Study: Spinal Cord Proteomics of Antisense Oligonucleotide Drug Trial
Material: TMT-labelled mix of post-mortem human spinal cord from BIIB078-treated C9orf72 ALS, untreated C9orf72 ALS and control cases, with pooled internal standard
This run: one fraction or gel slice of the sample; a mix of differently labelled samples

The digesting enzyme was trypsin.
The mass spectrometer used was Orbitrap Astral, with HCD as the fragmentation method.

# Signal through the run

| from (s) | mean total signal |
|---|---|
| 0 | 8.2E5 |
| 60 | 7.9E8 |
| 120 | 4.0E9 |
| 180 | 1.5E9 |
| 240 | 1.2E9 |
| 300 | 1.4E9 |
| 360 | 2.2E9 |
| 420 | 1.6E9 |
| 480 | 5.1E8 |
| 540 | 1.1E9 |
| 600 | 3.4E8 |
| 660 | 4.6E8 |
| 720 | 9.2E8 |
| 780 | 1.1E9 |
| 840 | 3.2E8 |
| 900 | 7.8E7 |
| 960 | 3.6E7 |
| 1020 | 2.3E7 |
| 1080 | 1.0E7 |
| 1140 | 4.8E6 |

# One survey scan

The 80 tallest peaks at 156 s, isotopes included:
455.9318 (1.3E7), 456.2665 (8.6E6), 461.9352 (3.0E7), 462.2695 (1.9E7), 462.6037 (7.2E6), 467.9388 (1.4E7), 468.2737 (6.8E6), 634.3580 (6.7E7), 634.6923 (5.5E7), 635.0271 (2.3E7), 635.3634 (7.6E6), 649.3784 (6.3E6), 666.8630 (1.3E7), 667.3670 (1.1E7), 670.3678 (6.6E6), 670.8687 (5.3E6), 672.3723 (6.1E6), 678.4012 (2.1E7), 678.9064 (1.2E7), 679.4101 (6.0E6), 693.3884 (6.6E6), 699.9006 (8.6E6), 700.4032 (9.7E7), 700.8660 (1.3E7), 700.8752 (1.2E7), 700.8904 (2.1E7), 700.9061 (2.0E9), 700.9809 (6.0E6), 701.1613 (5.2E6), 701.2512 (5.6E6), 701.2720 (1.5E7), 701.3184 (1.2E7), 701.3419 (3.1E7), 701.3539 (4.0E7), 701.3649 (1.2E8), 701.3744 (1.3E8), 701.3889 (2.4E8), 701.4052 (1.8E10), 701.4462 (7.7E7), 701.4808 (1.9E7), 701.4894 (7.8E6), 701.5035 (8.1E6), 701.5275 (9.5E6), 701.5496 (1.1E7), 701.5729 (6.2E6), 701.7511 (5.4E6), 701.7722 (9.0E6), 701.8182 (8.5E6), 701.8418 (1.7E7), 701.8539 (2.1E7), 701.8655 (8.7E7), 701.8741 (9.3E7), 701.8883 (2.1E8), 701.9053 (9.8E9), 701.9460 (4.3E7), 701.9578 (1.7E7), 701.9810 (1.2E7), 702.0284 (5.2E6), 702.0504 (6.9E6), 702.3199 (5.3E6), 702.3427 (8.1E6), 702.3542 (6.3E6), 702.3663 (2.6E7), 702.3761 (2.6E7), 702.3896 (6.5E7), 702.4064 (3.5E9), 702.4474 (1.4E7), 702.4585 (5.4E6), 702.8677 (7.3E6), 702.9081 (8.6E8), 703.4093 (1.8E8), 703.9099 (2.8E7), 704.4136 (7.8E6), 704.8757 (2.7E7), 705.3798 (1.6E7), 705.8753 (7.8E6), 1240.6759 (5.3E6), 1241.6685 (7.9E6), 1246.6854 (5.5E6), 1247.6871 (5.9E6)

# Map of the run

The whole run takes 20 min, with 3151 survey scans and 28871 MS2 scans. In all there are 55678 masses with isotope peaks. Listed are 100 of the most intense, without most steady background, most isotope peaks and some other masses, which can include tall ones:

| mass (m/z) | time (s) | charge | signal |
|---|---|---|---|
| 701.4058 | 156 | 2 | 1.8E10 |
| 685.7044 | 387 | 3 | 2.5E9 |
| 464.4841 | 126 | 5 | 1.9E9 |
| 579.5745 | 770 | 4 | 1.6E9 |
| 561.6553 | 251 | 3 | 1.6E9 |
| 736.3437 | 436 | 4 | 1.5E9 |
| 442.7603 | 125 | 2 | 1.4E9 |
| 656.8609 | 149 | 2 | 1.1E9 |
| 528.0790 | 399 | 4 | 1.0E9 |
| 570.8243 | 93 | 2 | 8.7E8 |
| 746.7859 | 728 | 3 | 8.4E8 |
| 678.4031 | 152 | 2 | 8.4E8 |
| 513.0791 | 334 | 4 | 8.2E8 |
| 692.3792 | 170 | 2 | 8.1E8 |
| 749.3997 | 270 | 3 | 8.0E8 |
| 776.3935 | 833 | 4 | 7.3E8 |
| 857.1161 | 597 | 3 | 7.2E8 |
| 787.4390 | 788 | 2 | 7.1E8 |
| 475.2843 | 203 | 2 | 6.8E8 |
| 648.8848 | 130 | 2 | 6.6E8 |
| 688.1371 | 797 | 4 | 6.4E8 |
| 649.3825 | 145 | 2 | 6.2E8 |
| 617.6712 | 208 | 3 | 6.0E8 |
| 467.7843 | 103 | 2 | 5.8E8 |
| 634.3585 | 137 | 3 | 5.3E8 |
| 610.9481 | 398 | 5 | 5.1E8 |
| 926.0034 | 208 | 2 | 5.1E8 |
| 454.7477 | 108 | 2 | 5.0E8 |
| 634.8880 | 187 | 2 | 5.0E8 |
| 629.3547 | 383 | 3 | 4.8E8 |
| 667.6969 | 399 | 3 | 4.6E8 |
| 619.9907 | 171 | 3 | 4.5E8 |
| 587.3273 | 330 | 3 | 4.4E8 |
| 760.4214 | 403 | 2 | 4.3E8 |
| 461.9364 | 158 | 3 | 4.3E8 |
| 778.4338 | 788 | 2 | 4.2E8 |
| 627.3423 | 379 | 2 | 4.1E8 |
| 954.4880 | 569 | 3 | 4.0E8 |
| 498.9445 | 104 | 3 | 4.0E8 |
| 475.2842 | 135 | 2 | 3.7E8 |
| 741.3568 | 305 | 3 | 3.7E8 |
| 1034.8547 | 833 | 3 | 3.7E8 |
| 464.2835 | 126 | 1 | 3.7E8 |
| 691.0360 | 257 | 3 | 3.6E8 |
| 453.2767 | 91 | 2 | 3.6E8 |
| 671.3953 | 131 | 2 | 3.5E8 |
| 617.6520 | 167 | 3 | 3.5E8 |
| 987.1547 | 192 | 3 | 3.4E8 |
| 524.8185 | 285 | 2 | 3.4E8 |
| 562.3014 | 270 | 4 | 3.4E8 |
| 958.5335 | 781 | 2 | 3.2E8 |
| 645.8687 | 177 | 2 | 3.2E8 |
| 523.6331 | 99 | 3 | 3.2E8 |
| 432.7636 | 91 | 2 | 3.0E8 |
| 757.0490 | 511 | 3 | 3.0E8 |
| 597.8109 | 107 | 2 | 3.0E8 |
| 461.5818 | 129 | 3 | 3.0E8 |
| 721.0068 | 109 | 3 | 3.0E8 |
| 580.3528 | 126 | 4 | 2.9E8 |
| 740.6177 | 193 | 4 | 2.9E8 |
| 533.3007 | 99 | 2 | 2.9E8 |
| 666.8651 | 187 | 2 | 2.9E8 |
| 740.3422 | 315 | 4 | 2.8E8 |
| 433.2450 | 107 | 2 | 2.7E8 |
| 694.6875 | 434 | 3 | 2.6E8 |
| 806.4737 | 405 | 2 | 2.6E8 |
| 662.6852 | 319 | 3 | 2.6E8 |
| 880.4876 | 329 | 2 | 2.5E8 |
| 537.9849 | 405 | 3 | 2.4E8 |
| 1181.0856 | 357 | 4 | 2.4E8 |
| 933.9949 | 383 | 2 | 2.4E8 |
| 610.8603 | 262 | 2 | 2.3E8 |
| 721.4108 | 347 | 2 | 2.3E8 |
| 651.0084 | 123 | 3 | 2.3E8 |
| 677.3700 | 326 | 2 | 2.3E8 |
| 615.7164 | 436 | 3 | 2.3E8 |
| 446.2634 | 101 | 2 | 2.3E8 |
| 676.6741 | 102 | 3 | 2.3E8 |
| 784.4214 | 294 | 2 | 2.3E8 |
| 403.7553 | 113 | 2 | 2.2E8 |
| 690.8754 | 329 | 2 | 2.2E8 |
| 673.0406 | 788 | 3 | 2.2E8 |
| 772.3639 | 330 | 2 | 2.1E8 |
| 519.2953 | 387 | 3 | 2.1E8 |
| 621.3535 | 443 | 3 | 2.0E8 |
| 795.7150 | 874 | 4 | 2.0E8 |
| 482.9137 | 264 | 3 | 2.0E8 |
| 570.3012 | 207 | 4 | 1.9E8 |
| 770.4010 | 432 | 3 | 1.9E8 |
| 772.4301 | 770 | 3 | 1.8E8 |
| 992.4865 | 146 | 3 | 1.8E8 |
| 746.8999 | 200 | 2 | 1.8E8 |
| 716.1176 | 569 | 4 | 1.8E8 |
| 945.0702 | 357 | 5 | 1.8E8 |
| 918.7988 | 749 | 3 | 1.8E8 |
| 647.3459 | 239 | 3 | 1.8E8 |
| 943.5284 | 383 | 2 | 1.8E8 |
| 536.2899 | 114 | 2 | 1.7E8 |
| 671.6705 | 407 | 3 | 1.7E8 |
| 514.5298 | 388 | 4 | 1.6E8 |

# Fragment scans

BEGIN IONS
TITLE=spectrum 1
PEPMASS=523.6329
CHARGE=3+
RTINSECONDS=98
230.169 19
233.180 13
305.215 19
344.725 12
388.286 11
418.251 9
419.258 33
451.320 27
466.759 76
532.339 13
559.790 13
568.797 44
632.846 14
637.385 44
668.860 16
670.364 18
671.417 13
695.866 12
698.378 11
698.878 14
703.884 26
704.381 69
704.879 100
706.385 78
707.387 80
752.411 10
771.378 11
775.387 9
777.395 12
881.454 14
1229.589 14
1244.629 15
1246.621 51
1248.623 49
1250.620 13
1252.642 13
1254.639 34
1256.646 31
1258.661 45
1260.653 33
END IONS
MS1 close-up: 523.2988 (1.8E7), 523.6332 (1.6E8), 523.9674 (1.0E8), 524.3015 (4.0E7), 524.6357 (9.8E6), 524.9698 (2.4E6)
Fragment annotation: 305.215 tag ion, 344.725 b3++, 419.258 b1, 451.320 y1, 466.759 b5++, 532.339 b2, 559.790 b7++, 637.385 y3, 671.417 b3-NH3, 752.411 y4, 881.454 y5
Likeliest peptide: [TMTpro]-NLREDGEK[TMTpro] (0.99)

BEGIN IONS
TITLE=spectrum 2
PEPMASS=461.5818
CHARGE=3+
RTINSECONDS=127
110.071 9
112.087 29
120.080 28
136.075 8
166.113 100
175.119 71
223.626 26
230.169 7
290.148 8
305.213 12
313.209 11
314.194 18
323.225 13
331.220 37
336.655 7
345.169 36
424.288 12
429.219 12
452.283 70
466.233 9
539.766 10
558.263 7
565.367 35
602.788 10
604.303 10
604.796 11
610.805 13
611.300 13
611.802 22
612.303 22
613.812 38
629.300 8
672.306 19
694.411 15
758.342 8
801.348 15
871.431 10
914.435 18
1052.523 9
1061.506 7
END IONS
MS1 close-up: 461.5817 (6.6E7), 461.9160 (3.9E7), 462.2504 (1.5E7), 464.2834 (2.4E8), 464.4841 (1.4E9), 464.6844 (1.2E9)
Fragment annotation: 112.087 imm. R-NH3, 120.080 imm. F, 166.113 y2++, 175.119 y1, 223.626 y3++, 305.213 tag ion, 313.209 y2-H2O, 314.194 y2-NH3, 331.220 y2, 336.655 y5-NH3++, 345.169 y5++, 424.288 a1, 429.219 y3-NH3, 452.283 b1, 466.233 y7++, 558.263 y4-NH3, 565.367 b2, 672.306 y5-NH3, 694.411 b3, 801.348 y6-NH3, 914.435 y7-NH3, 1052.523 b6
Likeliest peptide: [TMTpro]-FLENEDRR (0.99)

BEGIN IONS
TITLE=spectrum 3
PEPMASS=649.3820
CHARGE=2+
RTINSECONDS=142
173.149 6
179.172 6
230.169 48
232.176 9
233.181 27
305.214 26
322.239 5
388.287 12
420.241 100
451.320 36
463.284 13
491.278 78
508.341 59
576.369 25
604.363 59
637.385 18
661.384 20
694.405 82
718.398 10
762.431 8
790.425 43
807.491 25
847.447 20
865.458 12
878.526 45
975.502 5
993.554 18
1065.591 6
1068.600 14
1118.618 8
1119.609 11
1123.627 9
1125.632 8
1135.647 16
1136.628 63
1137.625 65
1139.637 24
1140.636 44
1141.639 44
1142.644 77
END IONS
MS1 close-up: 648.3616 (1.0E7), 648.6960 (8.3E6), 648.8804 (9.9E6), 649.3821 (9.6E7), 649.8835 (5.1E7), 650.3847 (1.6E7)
Fragment annotation: 305.214 tag ion, 420.241 b1, 451.320 y1, 463.284 a2, 491.278 b2, 508.341 y2, 576.369 a3, 604.363 b3, 637.385 y3, 661.384 b4, 694.405 y4, 762.431 a5, 790.425 b5, 807.491 y5, 847.447 b6, 878.526 y6
Likeliest peptide: [TMTpro]-DAIGEGK[TMTpro] (0.99)

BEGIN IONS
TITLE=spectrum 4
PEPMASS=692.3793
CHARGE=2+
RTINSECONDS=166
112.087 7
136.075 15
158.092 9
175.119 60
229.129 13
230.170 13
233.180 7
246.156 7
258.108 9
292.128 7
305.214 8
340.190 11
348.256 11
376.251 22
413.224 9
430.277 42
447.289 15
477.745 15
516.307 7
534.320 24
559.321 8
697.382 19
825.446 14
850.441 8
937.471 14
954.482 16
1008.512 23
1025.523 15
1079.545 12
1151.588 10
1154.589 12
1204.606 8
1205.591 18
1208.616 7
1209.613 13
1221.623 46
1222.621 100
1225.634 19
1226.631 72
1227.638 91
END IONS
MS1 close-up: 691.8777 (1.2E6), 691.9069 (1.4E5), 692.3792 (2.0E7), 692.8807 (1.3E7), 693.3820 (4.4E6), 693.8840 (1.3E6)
Fragment annotation: 112.087 imm. R-NH3, 136.075 imm. Y, 158.092 y1-NH3, 175.119 y1, 229.129 y2-NH3, 246.156 y2, 258.108 int(QE), 292.128 int(YQ), 305.214 tag ion, 348.256 a1, 376.251 b1, 430.277 y4, 447.289 b2, 516.307 b3-H2O, 534.320 b3, 559.321 y5, 697.382 b4, 825.446 b5, 850.441 y7, 937.471 y8, 954.482 b6, 1008.512 y9, 1025.523 b7
Likeliest peptide: [TMTpro]-AASYQEALAR (0.99)

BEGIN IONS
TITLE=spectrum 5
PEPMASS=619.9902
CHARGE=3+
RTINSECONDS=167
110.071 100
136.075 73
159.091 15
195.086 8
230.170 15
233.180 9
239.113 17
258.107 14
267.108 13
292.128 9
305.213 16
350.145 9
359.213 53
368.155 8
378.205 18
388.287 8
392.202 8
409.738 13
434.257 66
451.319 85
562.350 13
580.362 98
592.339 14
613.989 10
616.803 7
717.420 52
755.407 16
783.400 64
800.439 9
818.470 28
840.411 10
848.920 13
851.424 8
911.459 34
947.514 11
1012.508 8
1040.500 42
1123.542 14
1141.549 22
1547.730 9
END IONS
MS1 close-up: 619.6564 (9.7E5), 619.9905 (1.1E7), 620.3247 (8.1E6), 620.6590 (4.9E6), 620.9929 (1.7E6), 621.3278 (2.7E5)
Fragment annotation: 110.071 imm. H, 136.075 imm. Y, 159.091 imm. W, 239.113 int(TH), 258.107 int(QE), 267.108 int(HE), 292.128 int(YQ), 305.213 tag ion, 350.145 int(ETH-H2O), 359.213 y3++, 368.155 int(ETH), 409.738 y4++, 434.257 b1, 451.319 y1, 562.350 y2-H2O, 580.362 y2, 592.339 a2, 613.989 precursor-H2O+++, 717.420 y3, 755.407 a3, 783.400 b3, 818.470 y4, 911.459 b4, 947.514 y5, 1012.508 a5, 1040.500 b5, 1123.542 b6-H2O, 1141.549 b6
Likeliest peptide: [TMTpro]-EWYQETHEK[TMTpro] (0.99)

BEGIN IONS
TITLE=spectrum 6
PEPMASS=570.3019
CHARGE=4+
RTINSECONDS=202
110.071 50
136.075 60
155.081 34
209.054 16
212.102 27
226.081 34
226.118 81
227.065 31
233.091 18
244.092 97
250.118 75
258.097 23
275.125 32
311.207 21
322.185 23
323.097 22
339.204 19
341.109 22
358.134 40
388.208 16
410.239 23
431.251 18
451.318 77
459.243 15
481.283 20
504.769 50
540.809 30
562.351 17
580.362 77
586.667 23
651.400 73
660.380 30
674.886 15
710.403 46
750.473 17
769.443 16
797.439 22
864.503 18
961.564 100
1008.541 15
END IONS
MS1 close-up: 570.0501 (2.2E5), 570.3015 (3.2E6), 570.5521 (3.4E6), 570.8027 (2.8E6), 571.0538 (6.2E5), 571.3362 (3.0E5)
Fragment annotation: 110.071 imm. H, 136.075 imm. Y, 155.081 int(PG), 212.102 int(PN), 226.081 b2-H2O, 226.118 int(PGA), 227.065 b2-NH3, 244.092 b2, 275.125 int(HH), 322.185 int(AIH), 339.204 int(PGAI), 341.109 b3-NH3, 358.134 b3, 388.208 int(IHH), 410.239 int(PGAIA), 451.318 y1, 459.243 int(AIHH), 481.283 y6++, 540.809 y7-H2O++, 562.351 y2-H2O, 580.362 y2, 586.667 y14+++, 651.400 y3, 674.886 y9++, 710.403 y10++, 750.473 y4, 864.503 y5, 961.564 y6
Likeliest peptide: DQNYPGAIAIHHPNVAEK[TMTpro] (0.99)

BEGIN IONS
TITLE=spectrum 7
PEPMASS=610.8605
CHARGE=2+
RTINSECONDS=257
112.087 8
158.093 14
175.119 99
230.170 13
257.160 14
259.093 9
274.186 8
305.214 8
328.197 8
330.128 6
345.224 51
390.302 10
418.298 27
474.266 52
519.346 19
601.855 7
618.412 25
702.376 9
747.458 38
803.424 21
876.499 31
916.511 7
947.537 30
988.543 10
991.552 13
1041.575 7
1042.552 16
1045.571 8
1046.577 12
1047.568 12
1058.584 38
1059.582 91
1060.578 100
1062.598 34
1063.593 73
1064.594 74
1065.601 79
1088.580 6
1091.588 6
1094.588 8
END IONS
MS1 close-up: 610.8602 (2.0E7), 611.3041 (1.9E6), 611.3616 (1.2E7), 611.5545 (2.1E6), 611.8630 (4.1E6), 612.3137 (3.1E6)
Fragment annotation: 112.087 imm. R-NH3, 158.093 y1-NH3, 175.119 y1, 257.160 y2-NH3, 259.093 int(EE), 274.186 y2, 305.214 tag ion, 328.197 y3-NH3, 330.128 int(EEA), 345.224 y3, 390.302 a1, 418.298 b1, 474.266 y4, 519.346 b2, 601.855 precursor-H2O++, 618.412 b3, 702.376 y6, 747.458 b4, 803.424 y7, 876.499 b5, 947.537 b6
Likeliest peptide: [TMTpro]-LTVEEAVR (0.99)

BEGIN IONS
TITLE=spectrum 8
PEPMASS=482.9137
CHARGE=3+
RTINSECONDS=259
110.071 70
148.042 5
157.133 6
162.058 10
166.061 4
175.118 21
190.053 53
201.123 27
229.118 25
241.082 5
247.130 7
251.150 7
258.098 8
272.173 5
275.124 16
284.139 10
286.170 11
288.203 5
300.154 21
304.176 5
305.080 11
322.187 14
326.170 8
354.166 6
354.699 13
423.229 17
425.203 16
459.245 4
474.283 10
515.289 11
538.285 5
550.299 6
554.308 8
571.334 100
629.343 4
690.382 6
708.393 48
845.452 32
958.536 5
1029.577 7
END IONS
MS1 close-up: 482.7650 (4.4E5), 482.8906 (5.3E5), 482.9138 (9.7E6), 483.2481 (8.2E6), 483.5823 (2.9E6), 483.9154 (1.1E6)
Fragment annotation: 110.071 imm. H, 162.058 a1, 175.118 y1, 190.053 b1, 201.123 int(DI-CO), 229.118 int(DI), 241.082 b2-CH4SO, 247.130 int(HH-CO), 251.150 int(IH), 275.124 int(HH), 284.139 int(PW), 286.170 y4++, 288.203 y2, 300.154 int(DIA), 305.080 b2, 322.187 int(AIH), 354.166 b3-CH4SO, 354.699 y5++, 423.229 y6++, 425.203 b4-CH4SO, 459.245 int(AIHH), 474.283 y3, 515.289 y8++, 538.285 b5-CH4SO, 554.308 y4-NH3, 571.334 y4, 629.343 y10++, 708.393 y5, 845.452 y6, 958.536 y7, 1029.577 y8
Likeliest peptide: [Acetyl]-M[Oxidation]DIAIHHPWIR (0.99)

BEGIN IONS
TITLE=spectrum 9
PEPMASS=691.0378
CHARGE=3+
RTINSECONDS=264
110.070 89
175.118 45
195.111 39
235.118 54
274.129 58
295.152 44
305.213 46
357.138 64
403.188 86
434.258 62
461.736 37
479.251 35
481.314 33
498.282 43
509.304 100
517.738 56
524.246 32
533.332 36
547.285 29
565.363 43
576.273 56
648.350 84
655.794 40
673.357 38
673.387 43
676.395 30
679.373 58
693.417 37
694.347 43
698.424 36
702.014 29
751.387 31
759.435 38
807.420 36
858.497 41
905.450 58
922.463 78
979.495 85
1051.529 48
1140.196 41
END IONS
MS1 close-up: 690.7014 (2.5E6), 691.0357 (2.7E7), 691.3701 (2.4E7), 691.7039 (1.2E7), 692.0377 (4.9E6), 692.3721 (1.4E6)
Fragment annotation: 305.213 tag ion, 434.258 b1, 533.332 b2, 565.363 y2, 648.350 b3, 676.395 y3-NH3, 693.417 y3, 905.450 b5
Likeliest peptide: [TMTpro]-EVDEQM[Oxidation]LNVQNK[TMTpro] (0.99)

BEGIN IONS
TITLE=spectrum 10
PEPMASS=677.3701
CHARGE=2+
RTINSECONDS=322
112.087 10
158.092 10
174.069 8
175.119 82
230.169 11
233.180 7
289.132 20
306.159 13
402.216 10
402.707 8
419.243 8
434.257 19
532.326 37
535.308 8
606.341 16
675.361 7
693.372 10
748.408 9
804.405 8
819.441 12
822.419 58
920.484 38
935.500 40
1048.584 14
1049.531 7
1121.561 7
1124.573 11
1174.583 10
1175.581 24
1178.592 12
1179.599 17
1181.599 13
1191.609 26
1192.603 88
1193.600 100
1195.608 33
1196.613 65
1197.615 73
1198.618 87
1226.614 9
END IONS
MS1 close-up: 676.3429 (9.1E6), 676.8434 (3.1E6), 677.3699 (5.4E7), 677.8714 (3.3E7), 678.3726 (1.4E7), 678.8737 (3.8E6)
Fragment annotation: 112.087 imm. R-NH3, 158.092 y1-NH3, 175.119 y1, 289.132 y2-NH3, 306.159 y2, 402.216 y3-NH3, 419.243 y3, 434.257 b1, 532.326 y4, 535.308 b2, 606.341 b3, 675.361 b4-H2O, 693.372 b4, 748.408 y6, 804.405 b5-H2O, 819.441 y7, 822.419 b5, 920.484 y8, 935.500 b6, 1048.584 b7
Likeliest peptide: [TMTpro]-ETASELLMR (0.99)

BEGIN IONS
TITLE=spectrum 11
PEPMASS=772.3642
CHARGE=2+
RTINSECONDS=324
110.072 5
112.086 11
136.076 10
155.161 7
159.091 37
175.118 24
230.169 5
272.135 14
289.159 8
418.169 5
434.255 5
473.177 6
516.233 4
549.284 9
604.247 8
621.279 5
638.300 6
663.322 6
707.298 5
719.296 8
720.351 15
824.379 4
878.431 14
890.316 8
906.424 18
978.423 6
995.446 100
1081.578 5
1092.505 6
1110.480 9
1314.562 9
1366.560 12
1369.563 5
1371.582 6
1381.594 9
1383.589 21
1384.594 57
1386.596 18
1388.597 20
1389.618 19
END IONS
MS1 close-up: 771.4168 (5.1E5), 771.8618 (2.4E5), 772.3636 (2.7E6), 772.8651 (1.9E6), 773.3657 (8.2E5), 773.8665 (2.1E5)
Fragment annotation: 112.086 imm. R-NH3, 136.076 imm. Y, 159.091 imm. W, 175.118 y1, 272.135 y2-NH3, 289.159 y2, 434.255 b1, 549.284 b2, 621.279 y4-NH3, 638.300 y4, 663.322 b4, 720.351 b5, 824.379 y5, 878.431 a6, 906.424 b6, 978.423 y8-NH3, 995.446 y8, 1092.505 b7, 1110.480 y9
Likeliest peptide: [TMTpro]-EDGGGWWYNR (0.99)

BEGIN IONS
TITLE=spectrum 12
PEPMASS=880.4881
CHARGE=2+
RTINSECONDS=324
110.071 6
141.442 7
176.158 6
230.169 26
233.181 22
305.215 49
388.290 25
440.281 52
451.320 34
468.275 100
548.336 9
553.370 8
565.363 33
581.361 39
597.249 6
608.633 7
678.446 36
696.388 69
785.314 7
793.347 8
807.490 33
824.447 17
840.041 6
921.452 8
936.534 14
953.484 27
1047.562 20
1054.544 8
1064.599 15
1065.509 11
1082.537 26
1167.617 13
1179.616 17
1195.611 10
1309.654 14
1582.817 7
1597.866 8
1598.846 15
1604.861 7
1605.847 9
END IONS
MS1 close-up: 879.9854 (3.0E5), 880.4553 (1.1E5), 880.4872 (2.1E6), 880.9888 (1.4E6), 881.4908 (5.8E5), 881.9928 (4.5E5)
Fragment annotation: 305.215 tag ion, 440.281 a1, 451.320 y1, 468.275 b1, 548.336 y2-NH3, 553.370 a2, 565.363 y2, 581.361 b2, 678.446 y3, 696.388 b3, 807.490 y4, 824.447 b4, 936.534 y5, 953.484 b5, 1047.562 y6-NH3, 1054.544 a6, 1064.599 y6, 1065.509 b6-NH3, 1082.537 b6, 1167.617 a7, 1179.616 y7, 1195.611 b7, 1309.654 b8
Likeliest peptide: [TMTpro]-YIDQEELNK[TMTpro] (0.99)

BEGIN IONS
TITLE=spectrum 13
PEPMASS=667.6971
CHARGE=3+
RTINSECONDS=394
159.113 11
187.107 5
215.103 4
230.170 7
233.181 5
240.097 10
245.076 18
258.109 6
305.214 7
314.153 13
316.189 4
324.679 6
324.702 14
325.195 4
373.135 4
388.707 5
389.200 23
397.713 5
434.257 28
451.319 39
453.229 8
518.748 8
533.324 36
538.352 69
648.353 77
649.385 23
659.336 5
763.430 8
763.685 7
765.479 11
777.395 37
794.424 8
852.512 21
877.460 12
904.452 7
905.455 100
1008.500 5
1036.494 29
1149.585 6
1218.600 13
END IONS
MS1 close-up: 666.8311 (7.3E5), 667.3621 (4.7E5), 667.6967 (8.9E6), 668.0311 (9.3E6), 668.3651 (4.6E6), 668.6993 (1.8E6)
Fragment annotation: 159.113 int(SV-CO), 187.107 int(SV), 215.103 int(VD), 240.097 int(EQ-H2O), 245.076 int(DE), 258.109 int(EQ), 305.214 tag ion, 324.702 y3-H2O++, 325.195 y3-NH3++, 373.135 int(DEQ), 434.257 b1, 451.319 y1, 533.324 b2, 538.352 y2, 648.353 b3, 649.385 y3-NH3, 765.479 y4, 777.395 b4, 852.512 y5, 877.460 a5, 905.455 b5, 1008.500 a6, 1036.494 b6, 1149.585 b7, 1218.600 b8-H2O
Likeliest peptide: [TMTpro]-EVDEQMLSVQSK[TMTpro] (0.99)

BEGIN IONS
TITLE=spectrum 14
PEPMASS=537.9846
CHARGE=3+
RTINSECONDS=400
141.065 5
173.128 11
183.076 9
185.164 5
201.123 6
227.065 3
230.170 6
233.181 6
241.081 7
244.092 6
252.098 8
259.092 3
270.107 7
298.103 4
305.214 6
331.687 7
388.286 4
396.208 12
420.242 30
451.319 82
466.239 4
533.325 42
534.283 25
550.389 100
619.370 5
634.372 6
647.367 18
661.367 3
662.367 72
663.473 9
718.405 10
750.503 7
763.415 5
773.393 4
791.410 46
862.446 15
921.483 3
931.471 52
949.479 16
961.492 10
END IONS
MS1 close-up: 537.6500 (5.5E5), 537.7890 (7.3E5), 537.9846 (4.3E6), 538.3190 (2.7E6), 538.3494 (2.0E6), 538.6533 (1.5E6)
Fragment annotation: 173.128 int(SL-CO), 201.123 int(SL), 241.081 int(EE-H2O), 259.092 int(EE), 305.214 tag ion, 420.242 b1, 451.319 y1, 533.325 b2, 550.389 y2, 634.372 a3, 662.367 b3, 663.473 y3, 750.503 y4, 763.415 a4, 773.393 b4-H2O, 791.410 b4, 862.446 b5, 921.483 a6, 931.471 b6-H2O, 949.479 b6
Likeliest peptide: [TMTpro]-DIEEASLVK[TMTpro] (0.99)

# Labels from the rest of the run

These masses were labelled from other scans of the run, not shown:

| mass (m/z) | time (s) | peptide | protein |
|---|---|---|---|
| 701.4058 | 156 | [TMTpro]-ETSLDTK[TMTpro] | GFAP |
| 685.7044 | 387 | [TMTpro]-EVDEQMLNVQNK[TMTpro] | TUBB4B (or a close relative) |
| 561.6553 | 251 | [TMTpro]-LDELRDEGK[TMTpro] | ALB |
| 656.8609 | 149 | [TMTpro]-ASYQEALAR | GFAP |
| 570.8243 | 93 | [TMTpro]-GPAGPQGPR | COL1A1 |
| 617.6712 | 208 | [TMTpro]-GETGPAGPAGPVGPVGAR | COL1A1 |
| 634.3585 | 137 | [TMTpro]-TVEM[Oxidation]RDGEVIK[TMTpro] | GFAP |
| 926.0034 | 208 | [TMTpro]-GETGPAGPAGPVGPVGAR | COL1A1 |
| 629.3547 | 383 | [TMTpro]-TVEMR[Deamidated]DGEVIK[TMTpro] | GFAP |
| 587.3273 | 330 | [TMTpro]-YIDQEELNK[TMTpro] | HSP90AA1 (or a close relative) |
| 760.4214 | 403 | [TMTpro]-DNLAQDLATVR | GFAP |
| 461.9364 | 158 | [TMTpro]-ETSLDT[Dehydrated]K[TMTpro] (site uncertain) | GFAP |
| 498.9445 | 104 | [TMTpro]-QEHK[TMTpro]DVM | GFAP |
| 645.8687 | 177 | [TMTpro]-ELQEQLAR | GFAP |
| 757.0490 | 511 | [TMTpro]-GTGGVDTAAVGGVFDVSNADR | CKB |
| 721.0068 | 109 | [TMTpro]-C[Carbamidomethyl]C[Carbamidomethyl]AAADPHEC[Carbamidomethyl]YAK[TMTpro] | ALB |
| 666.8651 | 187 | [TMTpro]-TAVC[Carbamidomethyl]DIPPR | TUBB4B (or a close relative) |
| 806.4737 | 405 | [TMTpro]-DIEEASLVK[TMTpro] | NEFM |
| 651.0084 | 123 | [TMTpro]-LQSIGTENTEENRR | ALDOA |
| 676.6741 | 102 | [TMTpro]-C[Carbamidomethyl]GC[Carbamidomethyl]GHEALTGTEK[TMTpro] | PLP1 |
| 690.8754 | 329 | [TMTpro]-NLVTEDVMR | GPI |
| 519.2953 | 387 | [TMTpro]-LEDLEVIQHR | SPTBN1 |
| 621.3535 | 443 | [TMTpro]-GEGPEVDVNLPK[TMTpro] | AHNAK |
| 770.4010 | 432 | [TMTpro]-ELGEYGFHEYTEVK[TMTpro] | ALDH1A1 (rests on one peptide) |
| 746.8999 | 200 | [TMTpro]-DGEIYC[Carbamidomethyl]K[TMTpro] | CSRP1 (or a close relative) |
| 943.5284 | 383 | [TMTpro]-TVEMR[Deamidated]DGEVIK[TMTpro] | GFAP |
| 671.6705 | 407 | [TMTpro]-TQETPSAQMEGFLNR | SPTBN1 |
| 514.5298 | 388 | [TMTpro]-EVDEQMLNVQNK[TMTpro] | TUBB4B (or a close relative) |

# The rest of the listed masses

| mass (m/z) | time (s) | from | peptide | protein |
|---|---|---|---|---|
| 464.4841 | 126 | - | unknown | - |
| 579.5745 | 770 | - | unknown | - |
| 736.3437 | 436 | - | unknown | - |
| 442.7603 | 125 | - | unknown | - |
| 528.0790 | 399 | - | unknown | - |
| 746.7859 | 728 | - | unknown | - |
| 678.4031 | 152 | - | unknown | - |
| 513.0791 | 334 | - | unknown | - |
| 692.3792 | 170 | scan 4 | [TMTpro]-AASYQEALAR | GFAP |
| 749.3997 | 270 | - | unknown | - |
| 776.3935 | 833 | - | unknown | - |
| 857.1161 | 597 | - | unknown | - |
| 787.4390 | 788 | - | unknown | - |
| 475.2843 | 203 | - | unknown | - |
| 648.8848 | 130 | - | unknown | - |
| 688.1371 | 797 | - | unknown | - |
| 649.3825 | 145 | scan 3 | [TMTpro]-DAIGEGK[TMTpro] | MOG |
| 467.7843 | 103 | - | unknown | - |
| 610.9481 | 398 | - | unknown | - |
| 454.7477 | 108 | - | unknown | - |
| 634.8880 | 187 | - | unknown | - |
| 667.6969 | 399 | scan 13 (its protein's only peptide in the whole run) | [TMTpro]-EVDEQMLSVQSK[TMTpro] | TUBB4A (rests on one peptide) |
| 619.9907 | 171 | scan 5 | [TMTpro]-EWYQETHEK[TMTpro] | MAP1B |
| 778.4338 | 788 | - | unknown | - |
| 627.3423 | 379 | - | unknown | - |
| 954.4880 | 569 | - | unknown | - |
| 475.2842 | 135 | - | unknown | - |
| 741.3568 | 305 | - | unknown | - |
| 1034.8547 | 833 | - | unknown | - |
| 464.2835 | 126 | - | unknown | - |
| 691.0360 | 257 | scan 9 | [TMTpro]-EVDEQM[Oxidation]LNVQNK[TMTpro] | TUBB4B (or a close relative) |
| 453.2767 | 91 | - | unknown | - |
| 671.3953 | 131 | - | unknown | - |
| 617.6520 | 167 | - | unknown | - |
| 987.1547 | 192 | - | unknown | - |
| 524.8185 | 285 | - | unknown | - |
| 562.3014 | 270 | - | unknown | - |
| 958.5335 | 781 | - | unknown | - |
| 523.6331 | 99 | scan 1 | [TMTpro]-NLREDGEK[TMTpro] | GNAI2 (or a close relative) |
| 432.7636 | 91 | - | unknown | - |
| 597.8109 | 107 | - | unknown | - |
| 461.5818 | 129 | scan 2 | [TMTpro]-FLENEDRR | SERPINA1 |
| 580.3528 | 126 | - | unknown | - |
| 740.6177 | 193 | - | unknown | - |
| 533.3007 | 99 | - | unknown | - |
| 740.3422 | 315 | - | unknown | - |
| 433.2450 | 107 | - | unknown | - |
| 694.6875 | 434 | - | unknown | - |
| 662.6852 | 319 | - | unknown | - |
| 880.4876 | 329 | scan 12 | [TMTpro]-YIDQEELNK[TMTpro] | HSP90AA1 (or a close relative) |
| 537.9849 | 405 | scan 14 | [TMTpro]-DIEEASLVK[TMTpro] | NEFM |
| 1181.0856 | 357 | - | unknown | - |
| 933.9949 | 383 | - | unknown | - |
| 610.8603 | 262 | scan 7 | [TMTpro]-LTVEEAVR | PLEC (or a close relative) |
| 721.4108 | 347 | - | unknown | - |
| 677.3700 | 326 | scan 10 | [TMTpro]-ETASELLMR | SPTBN1 |
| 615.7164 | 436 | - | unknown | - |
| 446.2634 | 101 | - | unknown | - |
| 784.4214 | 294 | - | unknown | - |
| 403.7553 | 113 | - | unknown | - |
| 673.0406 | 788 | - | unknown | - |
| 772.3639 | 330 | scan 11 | [TMTpro]-EDGGGWWYNR | FGB |
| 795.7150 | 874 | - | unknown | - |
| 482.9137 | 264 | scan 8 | [Acetyl]-M[Oxidation]DIAIHHPWIR | CRYAB |
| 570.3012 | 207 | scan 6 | DQNYPGAIAIHHPNVAEK[TMTpro] | Protease 1 (P15636) of Achromobacter lyticus, a contaminant |
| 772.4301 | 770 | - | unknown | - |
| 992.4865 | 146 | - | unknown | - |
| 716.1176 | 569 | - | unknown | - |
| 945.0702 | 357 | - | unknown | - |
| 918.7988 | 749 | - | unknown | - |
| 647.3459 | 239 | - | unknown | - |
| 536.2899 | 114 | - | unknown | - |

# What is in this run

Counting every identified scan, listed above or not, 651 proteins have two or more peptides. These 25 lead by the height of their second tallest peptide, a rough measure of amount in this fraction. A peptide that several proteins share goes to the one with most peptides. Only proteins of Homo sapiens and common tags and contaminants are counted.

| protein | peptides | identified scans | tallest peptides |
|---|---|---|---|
| Glial fibrillary acidic protein (GFAP, P14136) | 48 | 109 | 1.8E10 1.1E9 8.1E8 |
| Collagen alpha-1(I) chain (COL1A1, P02452) | 9 | 18 | 8.7E8 6.0E8 9.8E7 |
| Albumin (ALB, P02768) | 21 | 33 | 1.6E9 3.0E8 1.5E7 |
| Tubulin beta-4B chain (TUBB4B, P68371) (or a close relative) | 17 | 39 | 2.5E9 2.9E8 9.8E6 |
| Spectrin beta chain, non-erythrocytic 1 (SPTBN1, Q01082) | 25 | 40 | 2.3E8 2.1E8 1.7E8 |
| Neuroblast differentiation-associated protein AHNAK (AHNAK, Q09666) | 18 | 29 | 2.0E8 1.6E8 1.9E7 |
| Neurofilament medium polypeptide (NEFM, P07197) | 23 | 41 | 2.6E8 1.4E8 7.9E7 |
| Plectin (PLEC, Q15149) | 24 | 32 | 2.3E8 1.0E8 4.7E7 |
| Hemoglobin subunit beta (HBB, P68871) | 13 | 22 | 1.1E8 1.0E8 1.4E7 |
| Microtubule-associated protein 1B (MAP1B, P46821) | 14 | 20 | 4.5E8 8.6E7 2.6E7 |
| Heat shock protein HSP 90-alpha (HSP90AA1, P07900) | 10 | 17 | 4.4E8 8.4E7 1.4E7 |
| Ubiquitin-conjugating enzyme E2 variant 2 (UBE2V2, Q15819) | 3 | 7 | 1.0E8 5.7E7 1.1E7 |
| Actin, cytoplasmic 1 (ACTB, P60709) | 11 | 26 | 1.3E9 5.2E7 2.4E7 |
| Glucose-6-phosphate isomerase (GPI, P06744) | 5 | 13 | 2.2E8 4.7E7 1.1E7 |
| Myelin-oligodendrocyte glycoprotein (MOG, Q16653) | 3 | 5 | 6.2E8 4.5E7 6.5E6 |
| Alpha-aminoadipic semialdehyde dehydrogenase (ALDH7A1, P49419) | 2 | 2 | 1.2E8 4.5E7 |
| Cytoplasmic dynein 1 heavy chain 1 (DYNC1H1, Q14204) | 20 | 30 | 6.6E7 4.3E7 2.7E7 |
| Hemoglobin subunit alpha (HBA1, P69905) | 8 | 11 | 5.4E7 3.9E7 2.8E7 |
| Fibrillin-1 (FBN1, P35555) | 9 | 15 | 1.1E8 3.6E7 2.0E7 |
| Isoform 2 of Tropomyosin alpha-3 chain (TPM3, P06753-2) (or a close relative) | 6 | 8 | 5.3E7 3.6E7 2.9E7 |
| Myelin proteolipid protein (PLP1, P60201) | 10 | 27 | 2.3E8 3.5E7 1.3E7 |
| Cysteine and glycine-rich protein 1 (CSRP1, P21291) | 3 | 6 | 1.8E8 3.5E7 3.0E6 |
| Laminin subunit gamma-1 (LAMC1, P11047) | 6 | 10 | 7.1E7 3.3E7 2.2E6 |
| Histone H4 (H4C1, P62805) | 3 | 3 | 4.5E7 3.2E7 1.7E6 |
| Peptidyl-prolyl cis-trans isomerase A (PPIA, P62937) | 3 | 6 | 9.7E7 3.1E7 2.3E6 |